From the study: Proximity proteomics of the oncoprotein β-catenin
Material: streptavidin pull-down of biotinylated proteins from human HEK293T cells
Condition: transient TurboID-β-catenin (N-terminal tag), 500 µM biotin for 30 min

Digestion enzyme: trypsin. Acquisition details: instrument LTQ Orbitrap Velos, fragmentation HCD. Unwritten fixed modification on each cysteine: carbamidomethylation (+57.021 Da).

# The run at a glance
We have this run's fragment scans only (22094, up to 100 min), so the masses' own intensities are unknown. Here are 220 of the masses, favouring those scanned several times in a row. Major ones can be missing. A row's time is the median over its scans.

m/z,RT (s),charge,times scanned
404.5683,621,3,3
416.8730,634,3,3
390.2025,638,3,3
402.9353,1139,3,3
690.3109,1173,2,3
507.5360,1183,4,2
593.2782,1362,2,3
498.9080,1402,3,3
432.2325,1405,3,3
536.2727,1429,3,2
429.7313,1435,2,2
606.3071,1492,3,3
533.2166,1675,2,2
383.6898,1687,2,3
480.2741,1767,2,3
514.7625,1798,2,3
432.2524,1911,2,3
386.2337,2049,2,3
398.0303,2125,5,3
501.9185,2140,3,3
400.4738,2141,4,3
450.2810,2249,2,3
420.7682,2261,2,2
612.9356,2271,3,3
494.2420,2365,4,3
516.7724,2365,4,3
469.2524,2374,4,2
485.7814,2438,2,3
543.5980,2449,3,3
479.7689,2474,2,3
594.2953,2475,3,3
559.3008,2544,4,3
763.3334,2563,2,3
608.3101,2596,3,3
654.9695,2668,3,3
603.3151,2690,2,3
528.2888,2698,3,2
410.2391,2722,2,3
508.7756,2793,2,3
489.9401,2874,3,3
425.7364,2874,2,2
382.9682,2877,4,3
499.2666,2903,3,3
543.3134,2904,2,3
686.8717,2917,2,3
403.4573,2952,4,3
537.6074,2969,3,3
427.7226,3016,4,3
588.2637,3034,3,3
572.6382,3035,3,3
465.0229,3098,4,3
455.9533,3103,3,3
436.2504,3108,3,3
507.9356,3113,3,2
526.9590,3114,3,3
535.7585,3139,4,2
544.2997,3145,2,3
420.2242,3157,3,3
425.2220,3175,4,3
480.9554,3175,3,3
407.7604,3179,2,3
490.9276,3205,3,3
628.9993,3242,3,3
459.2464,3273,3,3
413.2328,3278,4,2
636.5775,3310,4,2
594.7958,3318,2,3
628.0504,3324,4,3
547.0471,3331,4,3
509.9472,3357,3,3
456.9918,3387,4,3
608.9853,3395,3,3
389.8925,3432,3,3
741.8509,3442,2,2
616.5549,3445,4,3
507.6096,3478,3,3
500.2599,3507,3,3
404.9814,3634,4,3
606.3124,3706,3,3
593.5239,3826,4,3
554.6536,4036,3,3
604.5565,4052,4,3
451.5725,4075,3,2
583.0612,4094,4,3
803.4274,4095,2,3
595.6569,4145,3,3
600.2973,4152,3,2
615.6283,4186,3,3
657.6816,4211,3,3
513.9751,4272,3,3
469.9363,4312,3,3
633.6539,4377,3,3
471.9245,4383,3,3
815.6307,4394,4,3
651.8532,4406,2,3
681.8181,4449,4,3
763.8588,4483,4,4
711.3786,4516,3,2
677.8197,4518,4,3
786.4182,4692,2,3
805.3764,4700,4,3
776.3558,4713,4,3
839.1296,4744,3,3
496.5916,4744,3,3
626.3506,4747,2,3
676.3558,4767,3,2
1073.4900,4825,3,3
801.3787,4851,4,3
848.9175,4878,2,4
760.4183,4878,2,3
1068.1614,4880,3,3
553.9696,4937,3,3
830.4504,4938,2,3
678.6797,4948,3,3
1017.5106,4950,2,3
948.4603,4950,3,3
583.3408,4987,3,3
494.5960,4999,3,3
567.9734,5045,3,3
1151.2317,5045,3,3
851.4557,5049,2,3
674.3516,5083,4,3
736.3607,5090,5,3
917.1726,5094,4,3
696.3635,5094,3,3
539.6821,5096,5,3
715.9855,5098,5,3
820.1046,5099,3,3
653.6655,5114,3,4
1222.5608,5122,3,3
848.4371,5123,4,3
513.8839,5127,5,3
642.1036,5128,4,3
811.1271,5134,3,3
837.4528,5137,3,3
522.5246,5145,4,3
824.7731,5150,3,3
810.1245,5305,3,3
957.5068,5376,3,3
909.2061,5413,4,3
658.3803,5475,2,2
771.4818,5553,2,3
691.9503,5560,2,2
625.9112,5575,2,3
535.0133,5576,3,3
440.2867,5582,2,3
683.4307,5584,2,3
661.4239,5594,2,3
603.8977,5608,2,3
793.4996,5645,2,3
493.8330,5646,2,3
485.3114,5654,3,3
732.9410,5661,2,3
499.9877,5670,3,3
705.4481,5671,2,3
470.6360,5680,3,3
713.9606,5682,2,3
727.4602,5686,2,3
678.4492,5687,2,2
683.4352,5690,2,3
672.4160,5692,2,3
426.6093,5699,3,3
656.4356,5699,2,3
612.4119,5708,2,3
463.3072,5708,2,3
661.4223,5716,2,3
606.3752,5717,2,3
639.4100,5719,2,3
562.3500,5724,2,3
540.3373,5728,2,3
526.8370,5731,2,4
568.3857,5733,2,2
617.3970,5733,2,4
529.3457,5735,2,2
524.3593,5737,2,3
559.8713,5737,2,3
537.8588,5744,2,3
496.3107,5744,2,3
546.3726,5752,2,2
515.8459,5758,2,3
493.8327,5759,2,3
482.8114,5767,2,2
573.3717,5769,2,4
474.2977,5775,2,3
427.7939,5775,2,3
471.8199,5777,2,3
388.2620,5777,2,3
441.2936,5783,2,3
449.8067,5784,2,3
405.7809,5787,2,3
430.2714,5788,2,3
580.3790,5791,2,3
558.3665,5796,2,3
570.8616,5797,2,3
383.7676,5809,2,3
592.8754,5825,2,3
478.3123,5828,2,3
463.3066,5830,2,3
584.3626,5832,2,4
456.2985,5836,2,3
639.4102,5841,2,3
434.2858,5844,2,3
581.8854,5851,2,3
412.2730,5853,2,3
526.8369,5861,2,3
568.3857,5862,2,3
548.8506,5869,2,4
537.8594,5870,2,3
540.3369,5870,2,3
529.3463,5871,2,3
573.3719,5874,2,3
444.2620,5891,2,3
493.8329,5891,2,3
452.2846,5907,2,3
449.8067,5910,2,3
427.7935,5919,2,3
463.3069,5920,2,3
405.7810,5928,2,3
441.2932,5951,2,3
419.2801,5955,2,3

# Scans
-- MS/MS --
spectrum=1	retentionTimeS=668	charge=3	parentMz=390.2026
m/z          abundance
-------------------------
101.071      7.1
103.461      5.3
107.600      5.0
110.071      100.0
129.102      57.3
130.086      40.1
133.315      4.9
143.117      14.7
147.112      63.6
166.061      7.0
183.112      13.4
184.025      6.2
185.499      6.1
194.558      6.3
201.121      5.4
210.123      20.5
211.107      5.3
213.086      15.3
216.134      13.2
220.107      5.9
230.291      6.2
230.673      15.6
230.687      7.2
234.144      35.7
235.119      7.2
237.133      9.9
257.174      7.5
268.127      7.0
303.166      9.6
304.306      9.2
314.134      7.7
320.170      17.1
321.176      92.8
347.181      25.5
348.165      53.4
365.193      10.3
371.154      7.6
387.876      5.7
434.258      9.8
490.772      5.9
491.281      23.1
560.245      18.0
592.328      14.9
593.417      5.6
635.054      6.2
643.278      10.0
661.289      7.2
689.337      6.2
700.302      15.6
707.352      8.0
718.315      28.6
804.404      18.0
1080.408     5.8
Top hit: QVHPDTGISSK
Estimated confidence: firm
From: Histone H2B type 1-D (H2BC5, P58876) (or a close relative)
Ion assignments: a1 = 101.07; Imm-H = 110.07; y1-H2O = 129.10; y1-NH3 = 130.09; y1 = 147.11; int. IS-H2O = 183.11; int. IS = 201.12; b2-H2O = 210.12; b2-NH3 = 211.11; int. PD = 213.09; y2-H2O = 216.13; y2 = 234.14; int. HP = 235.12; int. VH = 237.13; y3-H2O = 303.17; int. PDT = 314.13; y3 = 321.18; b3-H2O = 347.18; b3-NH3 = 348.17; b3 = 365.19; int. PDTG = 371.15; y4 = 434.26; y5 = 491.28; b5-NH3 = 560.25; y6 = 592.33; b6-NH3 = 661.29; y7-H2O = 689.34; y7 = 707.35; b7-NH3 = 718.32; y8 = 804.40

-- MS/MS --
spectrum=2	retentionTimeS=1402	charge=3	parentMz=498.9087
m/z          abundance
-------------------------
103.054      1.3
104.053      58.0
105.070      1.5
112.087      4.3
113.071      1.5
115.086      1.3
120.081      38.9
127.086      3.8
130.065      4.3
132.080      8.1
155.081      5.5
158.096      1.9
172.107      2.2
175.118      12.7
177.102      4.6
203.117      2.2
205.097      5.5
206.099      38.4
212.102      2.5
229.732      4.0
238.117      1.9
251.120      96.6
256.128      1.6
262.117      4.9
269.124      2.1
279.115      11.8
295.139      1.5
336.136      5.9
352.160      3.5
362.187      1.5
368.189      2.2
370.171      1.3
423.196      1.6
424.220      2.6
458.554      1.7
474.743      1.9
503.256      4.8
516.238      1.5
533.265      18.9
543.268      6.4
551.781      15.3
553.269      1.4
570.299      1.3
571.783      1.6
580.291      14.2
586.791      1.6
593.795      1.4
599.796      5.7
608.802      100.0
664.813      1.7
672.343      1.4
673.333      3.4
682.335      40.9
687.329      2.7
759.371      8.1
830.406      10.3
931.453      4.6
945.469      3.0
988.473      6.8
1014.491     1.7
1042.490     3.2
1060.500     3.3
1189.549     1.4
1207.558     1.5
Top hit: MFGGPGTASRPSSSR
Estimated confidence: firm
From: Vimentin (VIM, P08670)
Ion assignments: Imm-M = 104.05; Imm-R-NH3 = 112.09; Imm-F = 120.08; int. GP-CO = 127.09; int. GP = 155.08; y1 = 175.12; int. FG-CO = 177.10; int. FG = 205.10; int. GGP = 212.10; int. PGT-H2O = 238.12; a2 = 251.12; int. PGT = 256.13; int. FGG = 262.12; int. GGPG = 269.12; b2 = 279.12; b3 = 336.14; y8++ = 424.22; y9++ = 474.74; y10++ = 503.26; y5-NH3 = 516.24; y5 = 533.27; y11-NH3++ = 543.27; y11++ = 551.78; int. PGTASR = 570.30; y12-NH3++ = 571.78; y12++ = 580.29; y13-H2O++ = 599.80; y13++ = 608.80; y6-NH3 = 672.34; y14-H2O++ = 673.33; y14++ = 682.34; y7-NH3 = 759.37; y8-NH3 = 830.41; y9-NH3 = 931.45; y10-NH3 = 988.47

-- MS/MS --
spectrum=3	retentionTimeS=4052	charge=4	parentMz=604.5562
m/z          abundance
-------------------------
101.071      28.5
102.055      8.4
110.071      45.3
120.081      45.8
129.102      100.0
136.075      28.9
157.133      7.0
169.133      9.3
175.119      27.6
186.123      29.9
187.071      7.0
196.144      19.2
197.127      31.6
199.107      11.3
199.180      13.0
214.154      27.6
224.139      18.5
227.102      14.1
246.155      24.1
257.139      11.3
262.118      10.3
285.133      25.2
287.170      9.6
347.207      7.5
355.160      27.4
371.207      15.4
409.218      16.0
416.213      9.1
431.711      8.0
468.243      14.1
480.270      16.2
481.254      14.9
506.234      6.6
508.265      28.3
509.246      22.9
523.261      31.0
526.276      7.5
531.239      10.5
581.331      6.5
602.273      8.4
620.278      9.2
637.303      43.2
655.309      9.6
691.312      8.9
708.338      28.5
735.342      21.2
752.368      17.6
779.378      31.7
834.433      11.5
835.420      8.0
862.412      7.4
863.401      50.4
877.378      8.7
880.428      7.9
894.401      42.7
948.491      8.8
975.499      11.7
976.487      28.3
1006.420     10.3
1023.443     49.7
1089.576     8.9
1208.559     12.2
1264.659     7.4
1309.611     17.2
Top hit: QLFHPEQLITGKEDAANNYAR
Estimated confidence: firm
From: Tubulin alpha-1B chain (TUBA1B, P68363) (or a close relative)
Ion assignments: a1 = 101.07; Imm-E = 102.06; Imm-H = 110.07; Imm-F = 120.08; Imm-Y = 136.08; y1 = 175.12; int. GK = 186.12; int. DA = 187.07; int. PE-CO = 199.11; a2 = 214.15; b2-H2O = 224.14; int. PE = 227.10; y2 = 246.16; int. FH-CO = 257.14; int. FH = 285.13; int. TGK = 287.17; int. PEQ = 355.16; b3-H2O = 371.21; y3 = 409.22; int. TGKE = 416.21; b7-H2O++ = 431.71; int. PEQL = 468.24; y4-NH3 = 506.23; b4-H2O = 508.27; b4-NH3 = 509.25; y4 = 523.26; b4 = 526.28; int. PEQLI = 581.33; y5-NH3 = 620.28; y5 = 637.30; y12++ = 655.31; y6-NH3 = 691.31; y6 = 708.34; b6-NH3 = 735.34; b6 = 752.37; y7 = 779.38; b7-H2O = 862.41; b7-NH3 = 863.40; y8-NH3 = 877.38; b7 = 880.43; y8 = 894.40; b8-H2O = 975.50; b8-NH3 = 976.49; y9-NH3 = 1006.42; y9 = 1023.44; b9-NH3 = 1089.58; y11 = 1208.56; b11 = 1264.66; y12 = 1309.61

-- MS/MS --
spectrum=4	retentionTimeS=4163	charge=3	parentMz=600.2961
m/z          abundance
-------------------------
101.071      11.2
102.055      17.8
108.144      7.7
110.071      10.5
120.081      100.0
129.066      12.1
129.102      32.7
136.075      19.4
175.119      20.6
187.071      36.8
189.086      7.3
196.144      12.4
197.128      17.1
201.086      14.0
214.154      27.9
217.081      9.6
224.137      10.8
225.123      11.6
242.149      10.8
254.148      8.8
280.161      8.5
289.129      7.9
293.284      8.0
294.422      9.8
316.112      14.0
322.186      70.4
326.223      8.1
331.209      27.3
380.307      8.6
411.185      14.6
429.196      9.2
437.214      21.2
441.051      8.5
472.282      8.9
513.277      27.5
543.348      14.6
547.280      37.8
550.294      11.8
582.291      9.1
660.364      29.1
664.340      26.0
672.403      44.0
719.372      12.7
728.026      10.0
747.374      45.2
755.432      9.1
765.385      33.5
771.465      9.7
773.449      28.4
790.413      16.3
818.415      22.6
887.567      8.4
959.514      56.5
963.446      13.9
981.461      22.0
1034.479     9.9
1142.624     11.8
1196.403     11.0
Top hit: RLQDSFASETNLDFR
Estimated confidence: firm
From: Nuclear pore complex protein Nup205 (NUP205, Q92621)
Ion assignments: Imm-Q = 101.07; Imm-E = 102.06; Imm-F = 120.08; y1 = 175.12; y2 = 322.19; y3 = 437.21; b4 = 513.28; y4 = 550.29; b5-H2O = 582.29; y5 = 664.34; b6 = 747.37; y6 = 765.39; b7 = 818.42; y8-H2O = 963.45; y8 = 981.46; b9 = 1034.48

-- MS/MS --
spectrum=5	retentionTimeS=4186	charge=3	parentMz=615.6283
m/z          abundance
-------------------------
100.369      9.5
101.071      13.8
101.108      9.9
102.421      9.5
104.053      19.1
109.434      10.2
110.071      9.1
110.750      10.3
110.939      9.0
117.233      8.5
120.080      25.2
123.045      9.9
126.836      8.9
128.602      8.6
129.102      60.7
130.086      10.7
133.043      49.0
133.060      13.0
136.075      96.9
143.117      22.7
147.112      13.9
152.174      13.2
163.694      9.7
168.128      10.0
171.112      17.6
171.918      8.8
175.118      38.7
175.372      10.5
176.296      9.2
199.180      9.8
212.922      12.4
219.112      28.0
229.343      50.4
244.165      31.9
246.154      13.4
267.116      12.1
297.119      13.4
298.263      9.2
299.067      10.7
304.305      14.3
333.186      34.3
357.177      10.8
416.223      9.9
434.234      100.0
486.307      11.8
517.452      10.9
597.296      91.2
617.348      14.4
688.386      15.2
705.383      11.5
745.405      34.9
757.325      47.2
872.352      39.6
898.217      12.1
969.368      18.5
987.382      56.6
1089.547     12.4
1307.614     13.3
Top hit: KLLMMAGIDDCYTSAR
Estimated confidence: firm
From: Small ribosomal subunit protein uS5 (RPS2, P15880)
Ion assignments: a1 = 101.11; Imm-M = 104.05; Imm-C(cam) = 133.04; Imm-Y = 136.08; int. GI-CO = 143.12; int. GI = 171.11; y1 = 175.12; y2 = 246.15; y3 = 333.19; int. AGID = 357.18; y4-H2O = 416.22; y4 = 434.23; b4 = 486.31; y5 = 597.30; b5 = 617.35; b6 = 688.39; b7 = 745.41; y6 = 757.33; y7 = 872.35; y8-H2O = 969.37; y8 = 987.38

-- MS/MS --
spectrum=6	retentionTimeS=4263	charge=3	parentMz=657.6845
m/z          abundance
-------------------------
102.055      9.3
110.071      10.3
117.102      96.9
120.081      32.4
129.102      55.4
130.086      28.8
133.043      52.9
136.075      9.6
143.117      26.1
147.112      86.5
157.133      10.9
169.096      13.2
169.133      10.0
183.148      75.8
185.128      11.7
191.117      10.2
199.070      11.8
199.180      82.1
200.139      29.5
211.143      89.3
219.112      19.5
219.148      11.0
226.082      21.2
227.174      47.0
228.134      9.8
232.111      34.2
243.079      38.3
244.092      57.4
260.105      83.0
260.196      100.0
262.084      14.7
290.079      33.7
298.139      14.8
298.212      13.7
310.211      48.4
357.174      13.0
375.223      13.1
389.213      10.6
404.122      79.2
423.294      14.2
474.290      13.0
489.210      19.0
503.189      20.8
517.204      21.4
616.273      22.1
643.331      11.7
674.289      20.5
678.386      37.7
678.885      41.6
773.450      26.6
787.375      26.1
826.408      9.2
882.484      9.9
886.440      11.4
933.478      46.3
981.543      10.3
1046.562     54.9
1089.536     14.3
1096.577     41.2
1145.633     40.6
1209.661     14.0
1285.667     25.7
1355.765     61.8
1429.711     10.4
Top hit: VCENIPIVLCGNKVDIK
Estimated confidence: firm
From: GTP-binding nuclear protein Ran (RAN, P62826)
Ion assignments: Imm-E = 102.06; y1-H2O = 129.10; y1-NH3 = 130.09; Imm-C(cam) = 133.04; y1 = 147.11; a2 = 232.11; b2 = 260.11; y2 = 260.20; int. PIV = 310.21; int. ENI = 357.17; y3 = 375.22; int. CEN = 404.12; int. IPIV = 423.29; y4 = 474.29; b4 = 503.19; int. CENI = 517.20; b5 = 616.27; y12++ = 678.39; y12++ M+1 = 678.89; y7 = 773.45; b7 = 826.41; y8 = 933.48; y9 = 1046.56; y10 = 1145.63; y12 = 1355.77

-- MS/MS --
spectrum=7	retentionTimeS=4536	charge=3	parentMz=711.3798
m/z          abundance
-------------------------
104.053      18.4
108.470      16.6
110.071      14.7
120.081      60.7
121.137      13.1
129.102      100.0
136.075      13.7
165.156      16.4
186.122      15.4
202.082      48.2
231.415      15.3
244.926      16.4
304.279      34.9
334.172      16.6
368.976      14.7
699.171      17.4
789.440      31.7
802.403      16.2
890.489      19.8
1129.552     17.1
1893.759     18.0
Top hit: GKPPDVSTEAFLTNLSIQSK
Estimated confidence: tentative
From: PHD finger protein 3 (PHF3, Q92576), if the peptide is right
Ion assignments: Imm-F = 120.08; y1-H2O = 129.10; b2 = 186.12; y7 = 789.44; y8 = 890.49; b11 = 1129.55

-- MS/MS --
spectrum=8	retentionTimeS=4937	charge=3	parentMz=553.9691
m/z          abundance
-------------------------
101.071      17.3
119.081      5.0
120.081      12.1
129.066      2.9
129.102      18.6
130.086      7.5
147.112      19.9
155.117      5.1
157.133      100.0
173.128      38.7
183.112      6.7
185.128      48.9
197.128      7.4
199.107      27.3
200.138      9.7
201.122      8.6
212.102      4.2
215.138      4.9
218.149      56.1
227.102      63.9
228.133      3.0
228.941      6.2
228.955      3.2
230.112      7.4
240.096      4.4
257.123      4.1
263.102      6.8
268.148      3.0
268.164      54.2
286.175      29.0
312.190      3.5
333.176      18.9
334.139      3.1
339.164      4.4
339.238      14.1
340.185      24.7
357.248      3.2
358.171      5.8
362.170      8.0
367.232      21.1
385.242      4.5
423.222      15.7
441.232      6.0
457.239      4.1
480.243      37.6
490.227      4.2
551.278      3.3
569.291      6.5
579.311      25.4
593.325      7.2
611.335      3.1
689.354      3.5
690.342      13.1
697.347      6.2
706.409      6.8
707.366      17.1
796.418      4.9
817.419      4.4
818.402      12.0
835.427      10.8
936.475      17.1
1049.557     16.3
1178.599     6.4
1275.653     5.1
Top hit: ALTVPELTQQVFDAK
Estimated confidence: firm
From: Tubulin beta chain (TUBB, P07437)
Ion assignments: Imm-Q = 101.07; Imm-F = 120.08; y1-H2O = 129.10; y1-NH3 = 130.09; y1 = 147.11; a2 = 157.13; b2 = 185.13; int. VP = 197.13; int. PE-CO = 199.11; y2-H2O = 200.14; y2-NH3 = 201.12; int. TQ-H2O = 212.10; int. LT = 215.14; y2 = 218.15; int. PE = 227.10; int. QV = 228.13; int. TQ = 230.11; int. QQ = 257.12; int. FD = 263.10; b3-H2O = 268.16; b3 = 286.18; y3 = 333.18; int. FDA = 334.14; int. PEL = 340.19; a4 = 357.25; int. TQQ = 358.17; int. VFD = 362.17; b4-H2O = 367.23; b4 = 385.24; int. PELT = 441.23; int. TQQV = 457.24; y4 = 480.24; int. QVFD = 490.23; int. PELTQ = 569.29; y5 = 579.31; b6-H2O = 593.33; b6 = 611.34; y6-H2O = 689.35; y6-NH3 = 690.34; int. PELTQQ = 697.35; b7-H2O = 706.41; y6 = 707.37; y7-H2O = 817.42; y7-NH3 = 818.40; y7 = 835.43; y8 = 936.48; y9 = 1049.56; y10 = 1178.60; y11 = 1275.65

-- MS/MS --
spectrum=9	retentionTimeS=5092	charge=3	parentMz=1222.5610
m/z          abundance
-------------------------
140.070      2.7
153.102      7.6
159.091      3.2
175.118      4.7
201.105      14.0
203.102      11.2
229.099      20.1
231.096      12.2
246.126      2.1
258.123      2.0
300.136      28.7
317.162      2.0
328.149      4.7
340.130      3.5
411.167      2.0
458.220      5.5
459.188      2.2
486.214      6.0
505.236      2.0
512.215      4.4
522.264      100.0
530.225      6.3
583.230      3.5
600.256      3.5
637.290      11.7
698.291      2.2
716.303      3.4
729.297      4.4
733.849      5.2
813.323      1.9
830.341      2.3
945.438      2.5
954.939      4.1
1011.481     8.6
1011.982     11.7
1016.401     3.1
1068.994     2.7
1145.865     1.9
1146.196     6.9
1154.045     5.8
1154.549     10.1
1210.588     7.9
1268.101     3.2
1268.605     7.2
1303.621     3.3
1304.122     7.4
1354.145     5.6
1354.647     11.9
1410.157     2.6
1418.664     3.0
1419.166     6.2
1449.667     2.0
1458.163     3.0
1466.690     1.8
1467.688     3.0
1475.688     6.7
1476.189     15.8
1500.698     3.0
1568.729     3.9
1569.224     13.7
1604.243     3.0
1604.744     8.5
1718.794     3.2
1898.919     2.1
Top hit: TEPMAWNETADLGLDIGAQGEPLGYRQDDPSYR
Estimated confidence: firm
From: Catenin beta-1 (CTNNB1, P35222)
Ion assignments: Imm-W = 159.09; y1 = 175.12; int. PM-CO = 201.11; a2 = 203.10; int. PM = 229.10; b2 = 231.10; int. AW = 258.12; int. PMA = 300.14; b3 = 328.15; b4 = 459.19; int. PMAW = 486.21; y4-NH3 = 505.24; b5-H2O = 512.22; y4 = 522.26; b5 = 530.23; int. PMAWN = 600.26; y5 = 637.29; b6-H2O = 698.29; b6 = 716.30; int. PMAWNE = 729.30; y12++ = 733.85; b7-NH3 = 813.32; b7 = 830.34; y17++ = 954.94; y18++ = 1011.48; y18++ M+1 = 1011.98; y19++ = 1068.99; y31+++ = 1145.87; y31+++ M+1 = 1146.20; y21++ = 1154.05; y21++ M+1 = 1154.55; y22++ = 1210.59; y23++ = 1268.10; y23++ M+1 = 1268.61; y24++ = 1303.62; y24++ M+1 = 1304.12; y25++ = 1354.15; y25++ M+1 = 1354.65; y26-NH3++ = 1410.16; y26++ = 1418.66; y26++ M+1 = 1419.17; y12-NH3 = 1449.67; y12 = 1466.69; y12 M+1 = 1467.69; y27++ = 1475.69; y27++ M+1 = 1476.19; y28++ = 1568.73; y28++ M+1 = 1569.22; y29++ = 1604.24; y29++ M+1 = 1604.74

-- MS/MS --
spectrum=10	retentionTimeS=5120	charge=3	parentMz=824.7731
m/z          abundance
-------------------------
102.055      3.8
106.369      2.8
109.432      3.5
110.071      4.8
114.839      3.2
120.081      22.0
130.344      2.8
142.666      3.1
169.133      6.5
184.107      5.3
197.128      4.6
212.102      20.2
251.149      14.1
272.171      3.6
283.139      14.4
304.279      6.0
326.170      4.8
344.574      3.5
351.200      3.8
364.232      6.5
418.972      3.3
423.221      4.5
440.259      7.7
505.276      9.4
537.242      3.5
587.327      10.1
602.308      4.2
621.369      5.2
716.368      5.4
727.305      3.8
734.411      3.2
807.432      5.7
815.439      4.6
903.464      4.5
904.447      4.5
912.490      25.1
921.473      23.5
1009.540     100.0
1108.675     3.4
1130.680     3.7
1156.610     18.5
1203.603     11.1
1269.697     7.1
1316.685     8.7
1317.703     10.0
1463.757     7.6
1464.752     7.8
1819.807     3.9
Top hit: LHLSGIDANPNALFPPVEFPAPR
Estimated confidence: firm
From: Fatty acid synthase (FASN, P49327)
Ion assignments: Imm-E = 102.06; Imm-H = 110.07; Imm-F = 120.08; int. PV-CO = 169.13; int. NP-CO = 184.11; int. PV = 197.13; int. NP = 212.10; b2 = 251.15; y2 = 272.17; int. ANP = 283.14; int. PVE = 326.17; b3 = 364.23; int. PPVE = 423.22; y4 = 440.26; y9++ = 505.28; y5 = 587.33; b12++ = 602.31; b6 = 621.37; y6 = 716.37; b8 = 807.43; y7 = 815.44; b9-H2O = 903.46; b9-NH3 = 904.45; y8 = 912.49; b9 = 921.47; y9 = 1009.54; y10 = 1156.61; b12 = 1203.60; y11 = 1269.70; b13 = 1316.69; b14 = 1463.76; b14 M+1 = 1464.75

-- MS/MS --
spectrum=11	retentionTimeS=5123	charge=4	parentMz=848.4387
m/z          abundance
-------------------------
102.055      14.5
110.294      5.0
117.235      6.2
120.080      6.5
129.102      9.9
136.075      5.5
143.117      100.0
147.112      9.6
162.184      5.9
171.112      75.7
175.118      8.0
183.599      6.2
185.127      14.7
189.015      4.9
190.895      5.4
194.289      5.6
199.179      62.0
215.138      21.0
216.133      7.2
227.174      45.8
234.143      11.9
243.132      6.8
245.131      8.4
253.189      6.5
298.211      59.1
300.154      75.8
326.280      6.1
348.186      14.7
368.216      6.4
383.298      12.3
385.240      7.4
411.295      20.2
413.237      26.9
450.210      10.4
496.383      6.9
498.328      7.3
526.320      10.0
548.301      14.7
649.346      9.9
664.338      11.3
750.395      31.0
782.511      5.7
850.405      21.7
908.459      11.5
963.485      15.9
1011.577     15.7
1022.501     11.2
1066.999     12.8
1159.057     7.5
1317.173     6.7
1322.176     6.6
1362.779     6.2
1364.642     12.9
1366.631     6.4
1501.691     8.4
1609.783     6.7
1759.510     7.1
Top hit: GIEILTDMSRPVELSDRETLLNSATTSLNSK
Estimated confidence: good
From: T-complex protein 1 subunit delta (CCT4, P50991)
Ion assignments: Imm-E = 102.06; y1-H2O = 129.10; a2 = 143.12; y1 = 147.11; b2 = 171.11; int. IL-CO = 199.18; int. LT = 215.14; y2-H2O = 216.13; int. IL = 227.17; y2 = 234.14; int. IE = 243.13; b3 = 300.15; y3 = 348.19; a4 = 385.24; b4 = 413.24; a5 = 498.33; b5 = 526.32; y5 = 548.30; y6 = 649.35; y7 = 750.40; y9 = 908.46; y10 = 1022.50

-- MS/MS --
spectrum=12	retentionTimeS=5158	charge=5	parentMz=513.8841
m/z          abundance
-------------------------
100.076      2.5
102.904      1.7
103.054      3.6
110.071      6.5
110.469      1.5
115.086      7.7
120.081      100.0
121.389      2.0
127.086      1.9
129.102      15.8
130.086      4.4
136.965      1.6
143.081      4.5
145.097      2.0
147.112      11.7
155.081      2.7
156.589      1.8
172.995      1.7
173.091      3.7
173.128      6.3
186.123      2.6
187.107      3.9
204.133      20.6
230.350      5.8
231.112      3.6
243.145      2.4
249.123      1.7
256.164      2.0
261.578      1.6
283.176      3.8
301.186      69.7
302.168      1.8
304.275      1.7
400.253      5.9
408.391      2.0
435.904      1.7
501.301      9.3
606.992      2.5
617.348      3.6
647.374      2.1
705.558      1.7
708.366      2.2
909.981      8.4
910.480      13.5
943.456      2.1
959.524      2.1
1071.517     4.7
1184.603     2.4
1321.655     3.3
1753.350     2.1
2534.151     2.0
Top hit: AAINKHIQTLRDWGVDVFTVPGK
Estimated confidence: good
From: Bifunctional ligase/repressor BirA (birA, P06709, Escherichia coli), a common contaminant
Ion assignments: Imm-H = 110.07; a2 = 115.09; Imm-F = 120.08; int. PG-CO = 127.09; y1-H2O = 129.10; y1-NH3 = 130.09; b2 = 143.08; y1 = 147.11; int. PG = 155.08; y2-H2O = 186.12; y2-NH3 = 187.11; y2 = 204.13; int. FT-H2O = 231.11; int. NK = 243.15; int. FT = 249.12; b3 = 256.16; y3-H2O = 283.18; y3 = 301.19; y4 = 400.25; y5 = 501.30; b16+++ = 606.99; b6-H2O = 617.35; b16++ = 909.98; b16++ M+1 = 910.48

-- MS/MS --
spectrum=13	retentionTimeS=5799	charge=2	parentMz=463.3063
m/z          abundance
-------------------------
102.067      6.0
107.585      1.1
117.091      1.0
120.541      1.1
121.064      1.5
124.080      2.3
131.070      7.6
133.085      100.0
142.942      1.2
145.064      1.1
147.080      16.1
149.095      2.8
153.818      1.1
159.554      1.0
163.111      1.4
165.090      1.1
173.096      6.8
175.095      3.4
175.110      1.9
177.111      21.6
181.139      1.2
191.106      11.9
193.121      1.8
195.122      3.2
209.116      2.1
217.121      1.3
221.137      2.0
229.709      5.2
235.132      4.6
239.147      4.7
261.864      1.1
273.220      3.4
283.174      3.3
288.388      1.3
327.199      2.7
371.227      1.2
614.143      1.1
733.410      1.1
Top hit: LKELVVPK
Estimated confidence: tentative
From: Lon protease homolog, mitochondrial (LONP1, P36776), if the peptide is right
Ion assignments: b3 = 371.23

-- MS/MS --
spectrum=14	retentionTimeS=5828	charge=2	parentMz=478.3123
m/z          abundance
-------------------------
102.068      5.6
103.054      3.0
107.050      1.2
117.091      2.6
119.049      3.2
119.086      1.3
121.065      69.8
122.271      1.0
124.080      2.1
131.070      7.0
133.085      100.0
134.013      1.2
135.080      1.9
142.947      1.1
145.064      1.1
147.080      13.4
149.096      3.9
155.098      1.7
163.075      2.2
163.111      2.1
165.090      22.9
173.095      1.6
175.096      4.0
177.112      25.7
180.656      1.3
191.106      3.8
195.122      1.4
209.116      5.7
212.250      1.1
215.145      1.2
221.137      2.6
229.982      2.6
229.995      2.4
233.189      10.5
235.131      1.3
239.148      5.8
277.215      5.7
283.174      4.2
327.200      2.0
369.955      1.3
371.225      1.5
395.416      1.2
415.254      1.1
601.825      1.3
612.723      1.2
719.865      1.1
Top hit: TALVLTPLK
Estimated confidence: tentative
From: Isoform 3 of Amelogenin, X isoform (AMELX, Q99217-3), if the peptide is right
Ion assignments: b2 = 173.10; y4-NH3++ = 221.14

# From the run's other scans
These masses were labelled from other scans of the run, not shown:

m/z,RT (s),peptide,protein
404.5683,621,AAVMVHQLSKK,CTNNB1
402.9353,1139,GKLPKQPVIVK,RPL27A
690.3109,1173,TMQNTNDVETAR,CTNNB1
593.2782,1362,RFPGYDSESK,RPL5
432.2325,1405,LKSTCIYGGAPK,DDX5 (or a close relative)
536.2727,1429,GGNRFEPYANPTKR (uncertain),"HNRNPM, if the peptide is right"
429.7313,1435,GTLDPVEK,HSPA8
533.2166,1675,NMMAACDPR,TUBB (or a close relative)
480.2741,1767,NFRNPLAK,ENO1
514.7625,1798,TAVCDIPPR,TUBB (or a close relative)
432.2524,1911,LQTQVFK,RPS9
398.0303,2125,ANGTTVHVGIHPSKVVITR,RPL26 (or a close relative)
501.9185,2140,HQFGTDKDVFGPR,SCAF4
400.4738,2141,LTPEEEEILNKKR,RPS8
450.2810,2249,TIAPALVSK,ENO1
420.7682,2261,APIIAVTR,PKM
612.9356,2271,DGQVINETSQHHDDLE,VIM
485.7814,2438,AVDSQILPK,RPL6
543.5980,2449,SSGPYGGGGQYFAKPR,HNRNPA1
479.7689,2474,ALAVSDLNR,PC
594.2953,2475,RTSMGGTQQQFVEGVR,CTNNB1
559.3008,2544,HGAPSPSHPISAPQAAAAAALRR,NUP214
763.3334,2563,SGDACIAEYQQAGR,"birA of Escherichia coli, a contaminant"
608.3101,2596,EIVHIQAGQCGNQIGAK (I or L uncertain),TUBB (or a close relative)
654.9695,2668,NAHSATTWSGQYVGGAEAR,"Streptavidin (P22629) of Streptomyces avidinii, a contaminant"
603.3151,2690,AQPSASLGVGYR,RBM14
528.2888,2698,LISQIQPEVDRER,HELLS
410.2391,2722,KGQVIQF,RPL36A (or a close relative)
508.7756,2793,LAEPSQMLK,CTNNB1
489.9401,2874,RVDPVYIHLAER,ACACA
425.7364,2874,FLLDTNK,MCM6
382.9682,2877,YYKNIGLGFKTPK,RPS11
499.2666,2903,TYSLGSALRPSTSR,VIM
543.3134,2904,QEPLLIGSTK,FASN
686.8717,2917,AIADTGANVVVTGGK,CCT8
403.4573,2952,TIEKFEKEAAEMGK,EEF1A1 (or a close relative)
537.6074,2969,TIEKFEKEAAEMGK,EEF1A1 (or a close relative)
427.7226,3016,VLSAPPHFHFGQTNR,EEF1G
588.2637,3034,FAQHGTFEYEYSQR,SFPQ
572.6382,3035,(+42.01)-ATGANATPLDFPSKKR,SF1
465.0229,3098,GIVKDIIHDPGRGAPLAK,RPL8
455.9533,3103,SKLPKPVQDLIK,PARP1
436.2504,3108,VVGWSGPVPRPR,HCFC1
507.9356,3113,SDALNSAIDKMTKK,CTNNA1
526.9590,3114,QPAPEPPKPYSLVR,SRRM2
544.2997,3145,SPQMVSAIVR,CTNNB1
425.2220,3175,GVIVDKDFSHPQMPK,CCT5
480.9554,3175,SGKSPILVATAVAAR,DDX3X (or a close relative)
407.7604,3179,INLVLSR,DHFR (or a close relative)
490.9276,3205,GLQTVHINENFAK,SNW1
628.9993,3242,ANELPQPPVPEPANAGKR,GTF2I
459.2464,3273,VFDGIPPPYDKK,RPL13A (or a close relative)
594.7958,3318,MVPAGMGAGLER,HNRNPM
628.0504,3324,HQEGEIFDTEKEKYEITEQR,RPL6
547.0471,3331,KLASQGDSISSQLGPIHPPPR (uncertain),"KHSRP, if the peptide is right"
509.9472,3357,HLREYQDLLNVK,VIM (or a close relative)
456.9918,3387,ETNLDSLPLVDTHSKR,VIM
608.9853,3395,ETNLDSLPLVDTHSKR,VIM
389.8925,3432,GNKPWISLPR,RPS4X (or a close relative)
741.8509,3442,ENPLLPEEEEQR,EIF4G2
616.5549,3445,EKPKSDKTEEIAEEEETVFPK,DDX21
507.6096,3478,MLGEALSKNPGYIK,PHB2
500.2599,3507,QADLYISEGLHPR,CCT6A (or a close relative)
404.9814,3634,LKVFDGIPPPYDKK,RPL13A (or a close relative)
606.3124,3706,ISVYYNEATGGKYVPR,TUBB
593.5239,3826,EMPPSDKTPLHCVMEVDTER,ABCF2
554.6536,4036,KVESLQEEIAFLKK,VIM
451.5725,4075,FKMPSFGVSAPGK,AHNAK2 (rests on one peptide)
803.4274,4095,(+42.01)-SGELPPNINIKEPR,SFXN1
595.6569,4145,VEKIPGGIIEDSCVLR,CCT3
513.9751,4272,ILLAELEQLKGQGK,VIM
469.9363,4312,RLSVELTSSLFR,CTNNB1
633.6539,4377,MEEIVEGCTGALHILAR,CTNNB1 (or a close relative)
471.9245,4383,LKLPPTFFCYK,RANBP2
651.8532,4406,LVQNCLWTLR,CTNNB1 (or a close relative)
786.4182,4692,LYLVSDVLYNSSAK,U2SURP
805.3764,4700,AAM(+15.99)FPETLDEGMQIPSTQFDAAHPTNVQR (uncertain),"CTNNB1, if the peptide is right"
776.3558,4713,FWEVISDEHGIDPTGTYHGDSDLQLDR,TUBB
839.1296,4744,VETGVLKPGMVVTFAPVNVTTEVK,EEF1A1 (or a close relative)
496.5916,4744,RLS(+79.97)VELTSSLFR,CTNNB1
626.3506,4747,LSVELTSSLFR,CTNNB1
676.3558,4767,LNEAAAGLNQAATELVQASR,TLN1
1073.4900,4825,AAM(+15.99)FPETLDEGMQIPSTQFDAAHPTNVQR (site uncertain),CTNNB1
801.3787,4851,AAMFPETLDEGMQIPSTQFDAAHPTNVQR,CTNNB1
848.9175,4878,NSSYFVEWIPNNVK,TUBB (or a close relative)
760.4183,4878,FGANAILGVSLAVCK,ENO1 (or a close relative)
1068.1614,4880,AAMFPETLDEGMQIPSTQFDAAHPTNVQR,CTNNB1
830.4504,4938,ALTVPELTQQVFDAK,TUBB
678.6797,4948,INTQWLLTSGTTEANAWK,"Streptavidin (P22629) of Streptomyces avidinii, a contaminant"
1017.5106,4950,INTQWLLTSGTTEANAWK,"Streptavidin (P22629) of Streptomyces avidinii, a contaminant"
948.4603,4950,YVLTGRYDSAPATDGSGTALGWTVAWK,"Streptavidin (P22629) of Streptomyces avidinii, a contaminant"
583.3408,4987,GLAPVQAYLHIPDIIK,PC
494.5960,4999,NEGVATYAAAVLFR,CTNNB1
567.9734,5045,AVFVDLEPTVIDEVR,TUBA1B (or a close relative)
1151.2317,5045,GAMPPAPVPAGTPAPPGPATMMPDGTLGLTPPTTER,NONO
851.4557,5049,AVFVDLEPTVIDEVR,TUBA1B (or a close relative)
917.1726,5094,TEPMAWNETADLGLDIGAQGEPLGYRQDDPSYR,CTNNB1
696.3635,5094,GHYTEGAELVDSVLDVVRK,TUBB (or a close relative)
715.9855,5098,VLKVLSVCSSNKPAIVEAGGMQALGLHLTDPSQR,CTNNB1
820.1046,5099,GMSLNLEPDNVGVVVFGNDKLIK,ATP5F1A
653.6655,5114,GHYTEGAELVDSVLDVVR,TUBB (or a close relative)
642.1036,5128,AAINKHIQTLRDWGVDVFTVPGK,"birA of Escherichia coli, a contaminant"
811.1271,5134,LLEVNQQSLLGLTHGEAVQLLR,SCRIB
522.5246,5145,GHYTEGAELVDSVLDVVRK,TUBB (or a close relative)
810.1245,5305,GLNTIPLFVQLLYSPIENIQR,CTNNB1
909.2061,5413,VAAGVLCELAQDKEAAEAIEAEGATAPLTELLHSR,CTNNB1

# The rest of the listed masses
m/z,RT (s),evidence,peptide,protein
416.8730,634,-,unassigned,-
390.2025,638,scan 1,QVHPDTGISSK,H2BC5 (or a close relative)
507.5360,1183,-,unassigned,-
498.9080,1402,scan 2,MFGGPGTASRPSSSR,VIM
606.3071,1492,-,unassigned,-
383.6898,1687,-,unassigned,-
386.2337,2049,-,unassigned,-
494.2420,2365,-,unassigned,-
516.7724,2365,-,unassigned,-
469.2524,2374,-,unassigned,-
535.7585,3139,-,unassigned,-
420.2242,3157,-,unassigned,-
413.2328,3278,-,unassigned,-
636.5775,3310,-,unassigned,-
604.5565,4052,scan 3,QLFHPEQLITGKEDAANNYAR,TUBA1B (or a close relative)
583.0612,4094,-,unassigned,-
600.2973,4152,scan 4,RLQDSFASETNLDFR,NUP205
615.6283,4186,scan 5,KLLMMAGIDDCYTSAR,RPS2
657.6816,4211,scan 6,VCENIPIVLCGNKVDIK,RAN
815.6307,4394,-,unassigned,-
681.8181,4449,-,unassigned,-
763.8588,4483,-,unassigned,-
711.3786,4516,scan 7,GKPPDVSTEAFLTNLSIQSK (uncertain),"PHF3, if the peptide is right"
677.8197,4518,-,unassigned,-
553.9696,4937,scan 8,ALTVPELTQQVFDAK,TUBB
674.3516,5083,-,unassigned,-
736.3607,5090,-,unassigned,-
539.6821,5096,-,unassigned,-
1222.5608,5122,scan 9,TEPMAWNETADLGLDIGAQGEPLGYRQDDPSYR,CTNNB1
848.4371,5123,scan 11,GIEILTDMSRPVELSDRETLLNSATTSLNSK,CCT4
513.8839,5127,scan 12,AAINKHIQTLRDWGVDVFTVPGK,"birA of Escherichia coli, a contaminant"
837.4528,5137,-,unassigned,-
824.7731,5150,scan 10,LHLSGIDANPNALFPPVEFPAPR,FASN
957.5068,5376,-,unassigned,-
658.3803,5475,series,"likely a PEG-type polymer or detergent, one of a series 44.026 Da apart in neutral mass",-
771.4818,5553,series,"likely a PEG-type polymer or detergent, one of a series 44.026 Da apart in neutral mass",-
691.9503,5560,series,"likely a PEG-type polymer or detergent, one of a series 44.026 Da apart in neutral mass",-
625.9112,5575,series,"likely a PEG-type polymer or detergent, one of a series 44.026 Da apart in neutral mass",-
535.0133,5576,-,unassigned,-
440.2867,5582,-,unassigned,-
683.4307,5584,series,"likely a PEG-type polymer or detergent, one of a series 44.026 Da apart in neutral mass",-
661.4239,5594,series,"likely a PEG-type polymer or detergent, one of a series 44.026 Da apart in neutral mass",-
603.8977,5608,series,"likely a PEG-type polymer or detergent, one of a series 44.026 Da apart in neutral mass",-
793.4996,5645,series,"likely a PEG-type polymer or detergent, one of a series 44.026 Da apart in neutral mass",-
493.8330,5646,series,"likely a PEG-type polymer or detergent, one of a series 44.026 Da apart in neutral mass",-
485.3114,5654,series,"likely a PEG-type polymer or detergent, one of a series 44.026 Da apart in neutral mass",-
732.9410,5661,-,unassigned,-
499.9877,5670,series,"likely a PEG-type polymer or detergent, one of a series 44.026 Da apart in neutral mass",-
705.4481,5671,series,"likely a PEG-type polymer or detergent, one of a series 44.026 Da apart in neutral mass",-
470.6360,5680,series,"likely a PEG-type polymer or detergent, one of a series 44.026 Da apart in neutral mass",-
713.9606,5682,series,"likely a PEG-type polymer or detergent, one of a series 44.026 Da apart in neutral mass",-
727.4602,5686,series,"likely a PEG-type polymer or detergent, one of a series 44.026 Da apart in neutral mass",-
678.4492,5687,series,"likely a PEG-type polymer or detergent, one of a series 44.026 Da apart in neutral mass",-
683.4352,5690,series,"likely a PEG-type polymer or detergent, one of a series 44.026 Da apart in neutral mass",-
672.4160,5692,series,"likely a PEG-type polymer or detergent, one of a series 44.026 Da apart in neutral mass",-
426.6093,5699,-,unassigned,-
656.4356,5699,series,"likely a PEG-type polymer or detergent, one of a series 44.026 Da apart in neutral mass",-
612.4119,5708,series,"likely a PEG-type polymer or detergent, one of a series 44.026 Da apart in neutral mass",-
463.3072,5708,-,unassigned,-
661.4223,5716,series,"likely a PEG-type polymer or detergent, one of a series 44.026 Da apart in neutral mass",-
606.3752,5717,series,"likely a PEG-type polymer or detergent, one of a series 44.026 Da apart in neutral mass",-
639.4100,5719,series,"likely a PEG-type polymer or detergent, one of a series 44.026 Da apart in neutral mass",-
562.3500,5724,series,"likely a PEG-type polymer or detergent, one of a series 44.026 Da apart in neutral mass",-
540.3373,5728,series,"likely a PEG-type polymer or detergent, one of a series 44.026 Da apart in neutral mass",-
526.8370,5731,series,"likely a PEG-type polymer or detergent, one of a series 44.026 Da apart in neutral mass",-
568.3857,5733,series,"likely a PEG-type polymer or detergent, one of a series 44.026 Da apart in neutral mass",-
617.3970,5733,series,"likely a PEG-type polymer or detergent, one of a series 44.026 Da apart in neutral mass",-
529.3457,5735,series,"likely a PEG-type polymer or detergent, one of a series 44.026 Da apart in neutral mass",-
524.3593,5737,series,"likely a PEG-type polymer or detergent, one of a series 44.026 Da apart in neutral mass",-
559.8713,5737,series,"likely a PEG-type polymer or detergent, one of a series 44.026 Da apart in neutral mass",-
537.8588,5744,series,"likely a PEG-type polymer or detergent, one of a series 44.026 Da apart in neutral mass",-
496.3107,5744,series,"likely a PEG-type polymer or detergent, one of a series 44.026 Da apart in neutral mass",-
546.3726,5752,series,"likely a PEG-type polymer or detergent, one of a series 44.026 Da apart in neutral mass",-
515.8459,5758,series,"likely a PEG-type polymer or detergent, one of a series 44.026 Da apart in neutral mass",-
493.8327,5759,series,"likely a PEG-type polymer or detergent, one of a series 44.026 Da apart in neutral mass",-
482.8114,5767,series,"likely a PEG-type polymer or detergent, one of a series 44.026 Da apart in neutral mass",-
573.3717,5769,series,"likely a PEG-type polymer or detergent, one of a series 44.026 Da apart in neutral mass",-
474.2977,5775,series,"likely a PEG-type polymer or detergent, one of a series 44.026 Da apart in neutral mass",-
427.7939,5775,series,"likely a PEG-type polymer or detergent, one of a series 44.026 Da apart in neutral mass",-
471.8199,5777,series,"likely a PEG-type polymer or detergent, one of a series 44.026 Da apart in neutral mass",-
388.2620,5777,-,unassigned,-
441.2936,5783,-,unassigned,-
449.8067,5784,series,"likely a PEG-type polymer or detergent, one of a series 44.026 Da apart in neutral mass",-
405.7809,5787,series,"likely a PEG-type polymer or detergent, one of a series 44.026 Da apart in neutral mass",-
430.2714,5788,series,"likely a PEG-type polymer or detergent, one of a series 44.026 Da apart in neutral mass",-
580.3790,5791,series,"likely a PEG-type polymer or detergent, one of a series 44.026 Da apart in neutral mass",-
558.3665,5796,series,"likely a PEG-type polymer or detergent, one of a series 44.026 Da apart in neutral mass",-
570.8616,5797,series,"likely a PEG-type polymer or detergent, one of a series 44.026 Da apart in neutral mass",-
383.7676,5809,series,"likely a PEG-type polymer or detergent, one of a series 44.026 Da apart in neutral mass",-
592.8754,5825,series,"likely a PEG-type polymer or detergent, one of a series 44.026 Da apart in neutral mass",-
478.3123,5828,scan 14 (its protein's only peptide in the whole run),TALVLTPLK (uncertain),"AMELX, if the peptide is right (rests on one peptide)"
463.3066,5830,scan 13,LKELVVPK (uncertain),"LONP1, if the peptide is right"
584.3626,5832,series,"likely a PEG-type polymer or detergent, one of a series 44.026 Da apart in neutral mass",-
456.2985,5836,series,"likely a PEG-type polymer or detergent, one of a series 44.026 Da apart in neutral mass",-
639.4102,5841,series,"likely a PEG-type polymer or detergent, one of a series 44.026 Da apart in neutral mass",-
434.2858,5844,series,"likely a PEG-type polymer or detergent, one of a series 44.026 Da apart in neutral mass",-
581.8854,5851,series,"likely a PEG-type polymer or detergent, one of a series 44.026 Da apart in neutral mass",-
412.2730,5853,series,"likely a PEG-type polymer or detergent, one of a series 44.026 Da apart in neutral mass",-
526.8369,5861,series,"likely a PEG-type polymer or detergent, one of a series 44.026 Da apart in neutral mass",-
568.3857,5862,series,"likely a PEG-type polymer or detergent, one of a series 44.026 Da apart in neutral mass",-
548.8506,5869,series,"likely a PEG-type polymer or detergent, one of a series 44.026 Da apart in neutral mass",-
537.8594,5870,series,"likely a PEG-type polymer or detergent, one of a series 44.026 Da apart in neutral mass",-
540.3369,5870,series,"likely a PEG-type polymer or detergent, one of a series 44.026 Da apart in neutral mass",-
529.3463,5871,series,"likely a PEG-type polymer or detergent, one of a series 44.026 Da apart in neutral mass",-
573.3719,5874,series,"likely a PEG-type polymer or detergent, one of a series 44.026 Da apart in neutral mass",-
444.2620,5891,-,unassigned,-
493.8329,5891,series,"likely a PEG-type polymer or detergent, one of a series 44.026 Da apart in neutral mass",-
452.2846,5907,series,"likely a PEG-type polymer or detergent, one of a series 44.026 Da apart in neutral mass",-
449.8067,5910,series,"likely a PEG-type polymer or detergent, one of a series 44.026 Da apart in neutral mass",-
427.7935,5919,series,"likely a PEG-type polymer or detergent, one of a series 44.026 Da apart in neutral mass",-
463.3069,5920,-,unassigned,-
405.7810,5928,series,"likely a PEG-type polymer or detergent, one of a series 44.026 Da apart in neutral mass",-
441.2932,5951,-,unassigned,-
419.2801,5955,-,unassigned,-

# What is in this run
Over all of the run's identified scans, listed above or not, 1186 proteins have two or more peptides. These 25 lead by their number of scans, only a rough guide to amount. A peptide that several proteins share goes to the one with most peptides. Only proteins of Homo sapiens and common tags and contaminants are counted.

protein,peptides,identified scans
"Catenin beta-1 (CTNNB1, P35222)",54,226
"Vimentin (VIM, P08670)",61,120
"Neuroblast differentiation-associated protein AHNAK (AHNAK, Q09666)",101,110
"Tubulin beta chain (TUBB, P07437)",31,104
"Proliferation marker protein Ki-67 (MKI67, P46013)",77,86
"Heat shock 70 kDa protein 1A (HSPA1A, P0DMV8)",52,85
"E3 SUMO-protein ligase RanBP2 (RANBP2, P49792)",74,83
"Serine/arginine repetitive matrix protein 2 (SRRM2, Q9UQ35)",55,76
"Pyruvate carboxylase, mitochondrial (PC, P11498)",52,67
"Pyruvate kinase PKM (PKM, P14618)",40,65
"Non-POU domain-containing octamer-binding protein (NONO, Q15233)",39,64
"T-complex protein 1 subunit theta (CCT8, P50990)",39,63
"Fatty acid synthase (FASN, P49327)",53,60
"Heterogeneous nuclear ribonucleoprotein M (HNRNPM, P52272)",42,58
"Alpha-enolase (ENO1, P06733)",29,57
"Tubulin alpha-1B chain (TUBA1B, P68363) (or a close relative)",27,55
"Elongation factor 1-alpha 1 (EEF1A1, P68104) (or a close relative)",25,54
"ATP-dependent RNA helicase A (DHX9, Q08211)",40,53
"Protein scribble homolog (SCRIB, Q14160)",43,52
"T-complex protein 1 subunit gamma (CCT3, P49368)",35,52
"Catenin alpha-1 (CTNNA1, P35221)",37,48
"Heat shock protein HSP 90-beta (HSP90AB1, P08238)",33,45
"Bifunctional ligase/repressor BirA (birA, P06709, Escherichia coli), a common contaminant",16,45
"Actin, cytoplasmic 2 (ACTG1, P63261)",24,43
"Talin-1 (TLN1, Q9Y490)",39,42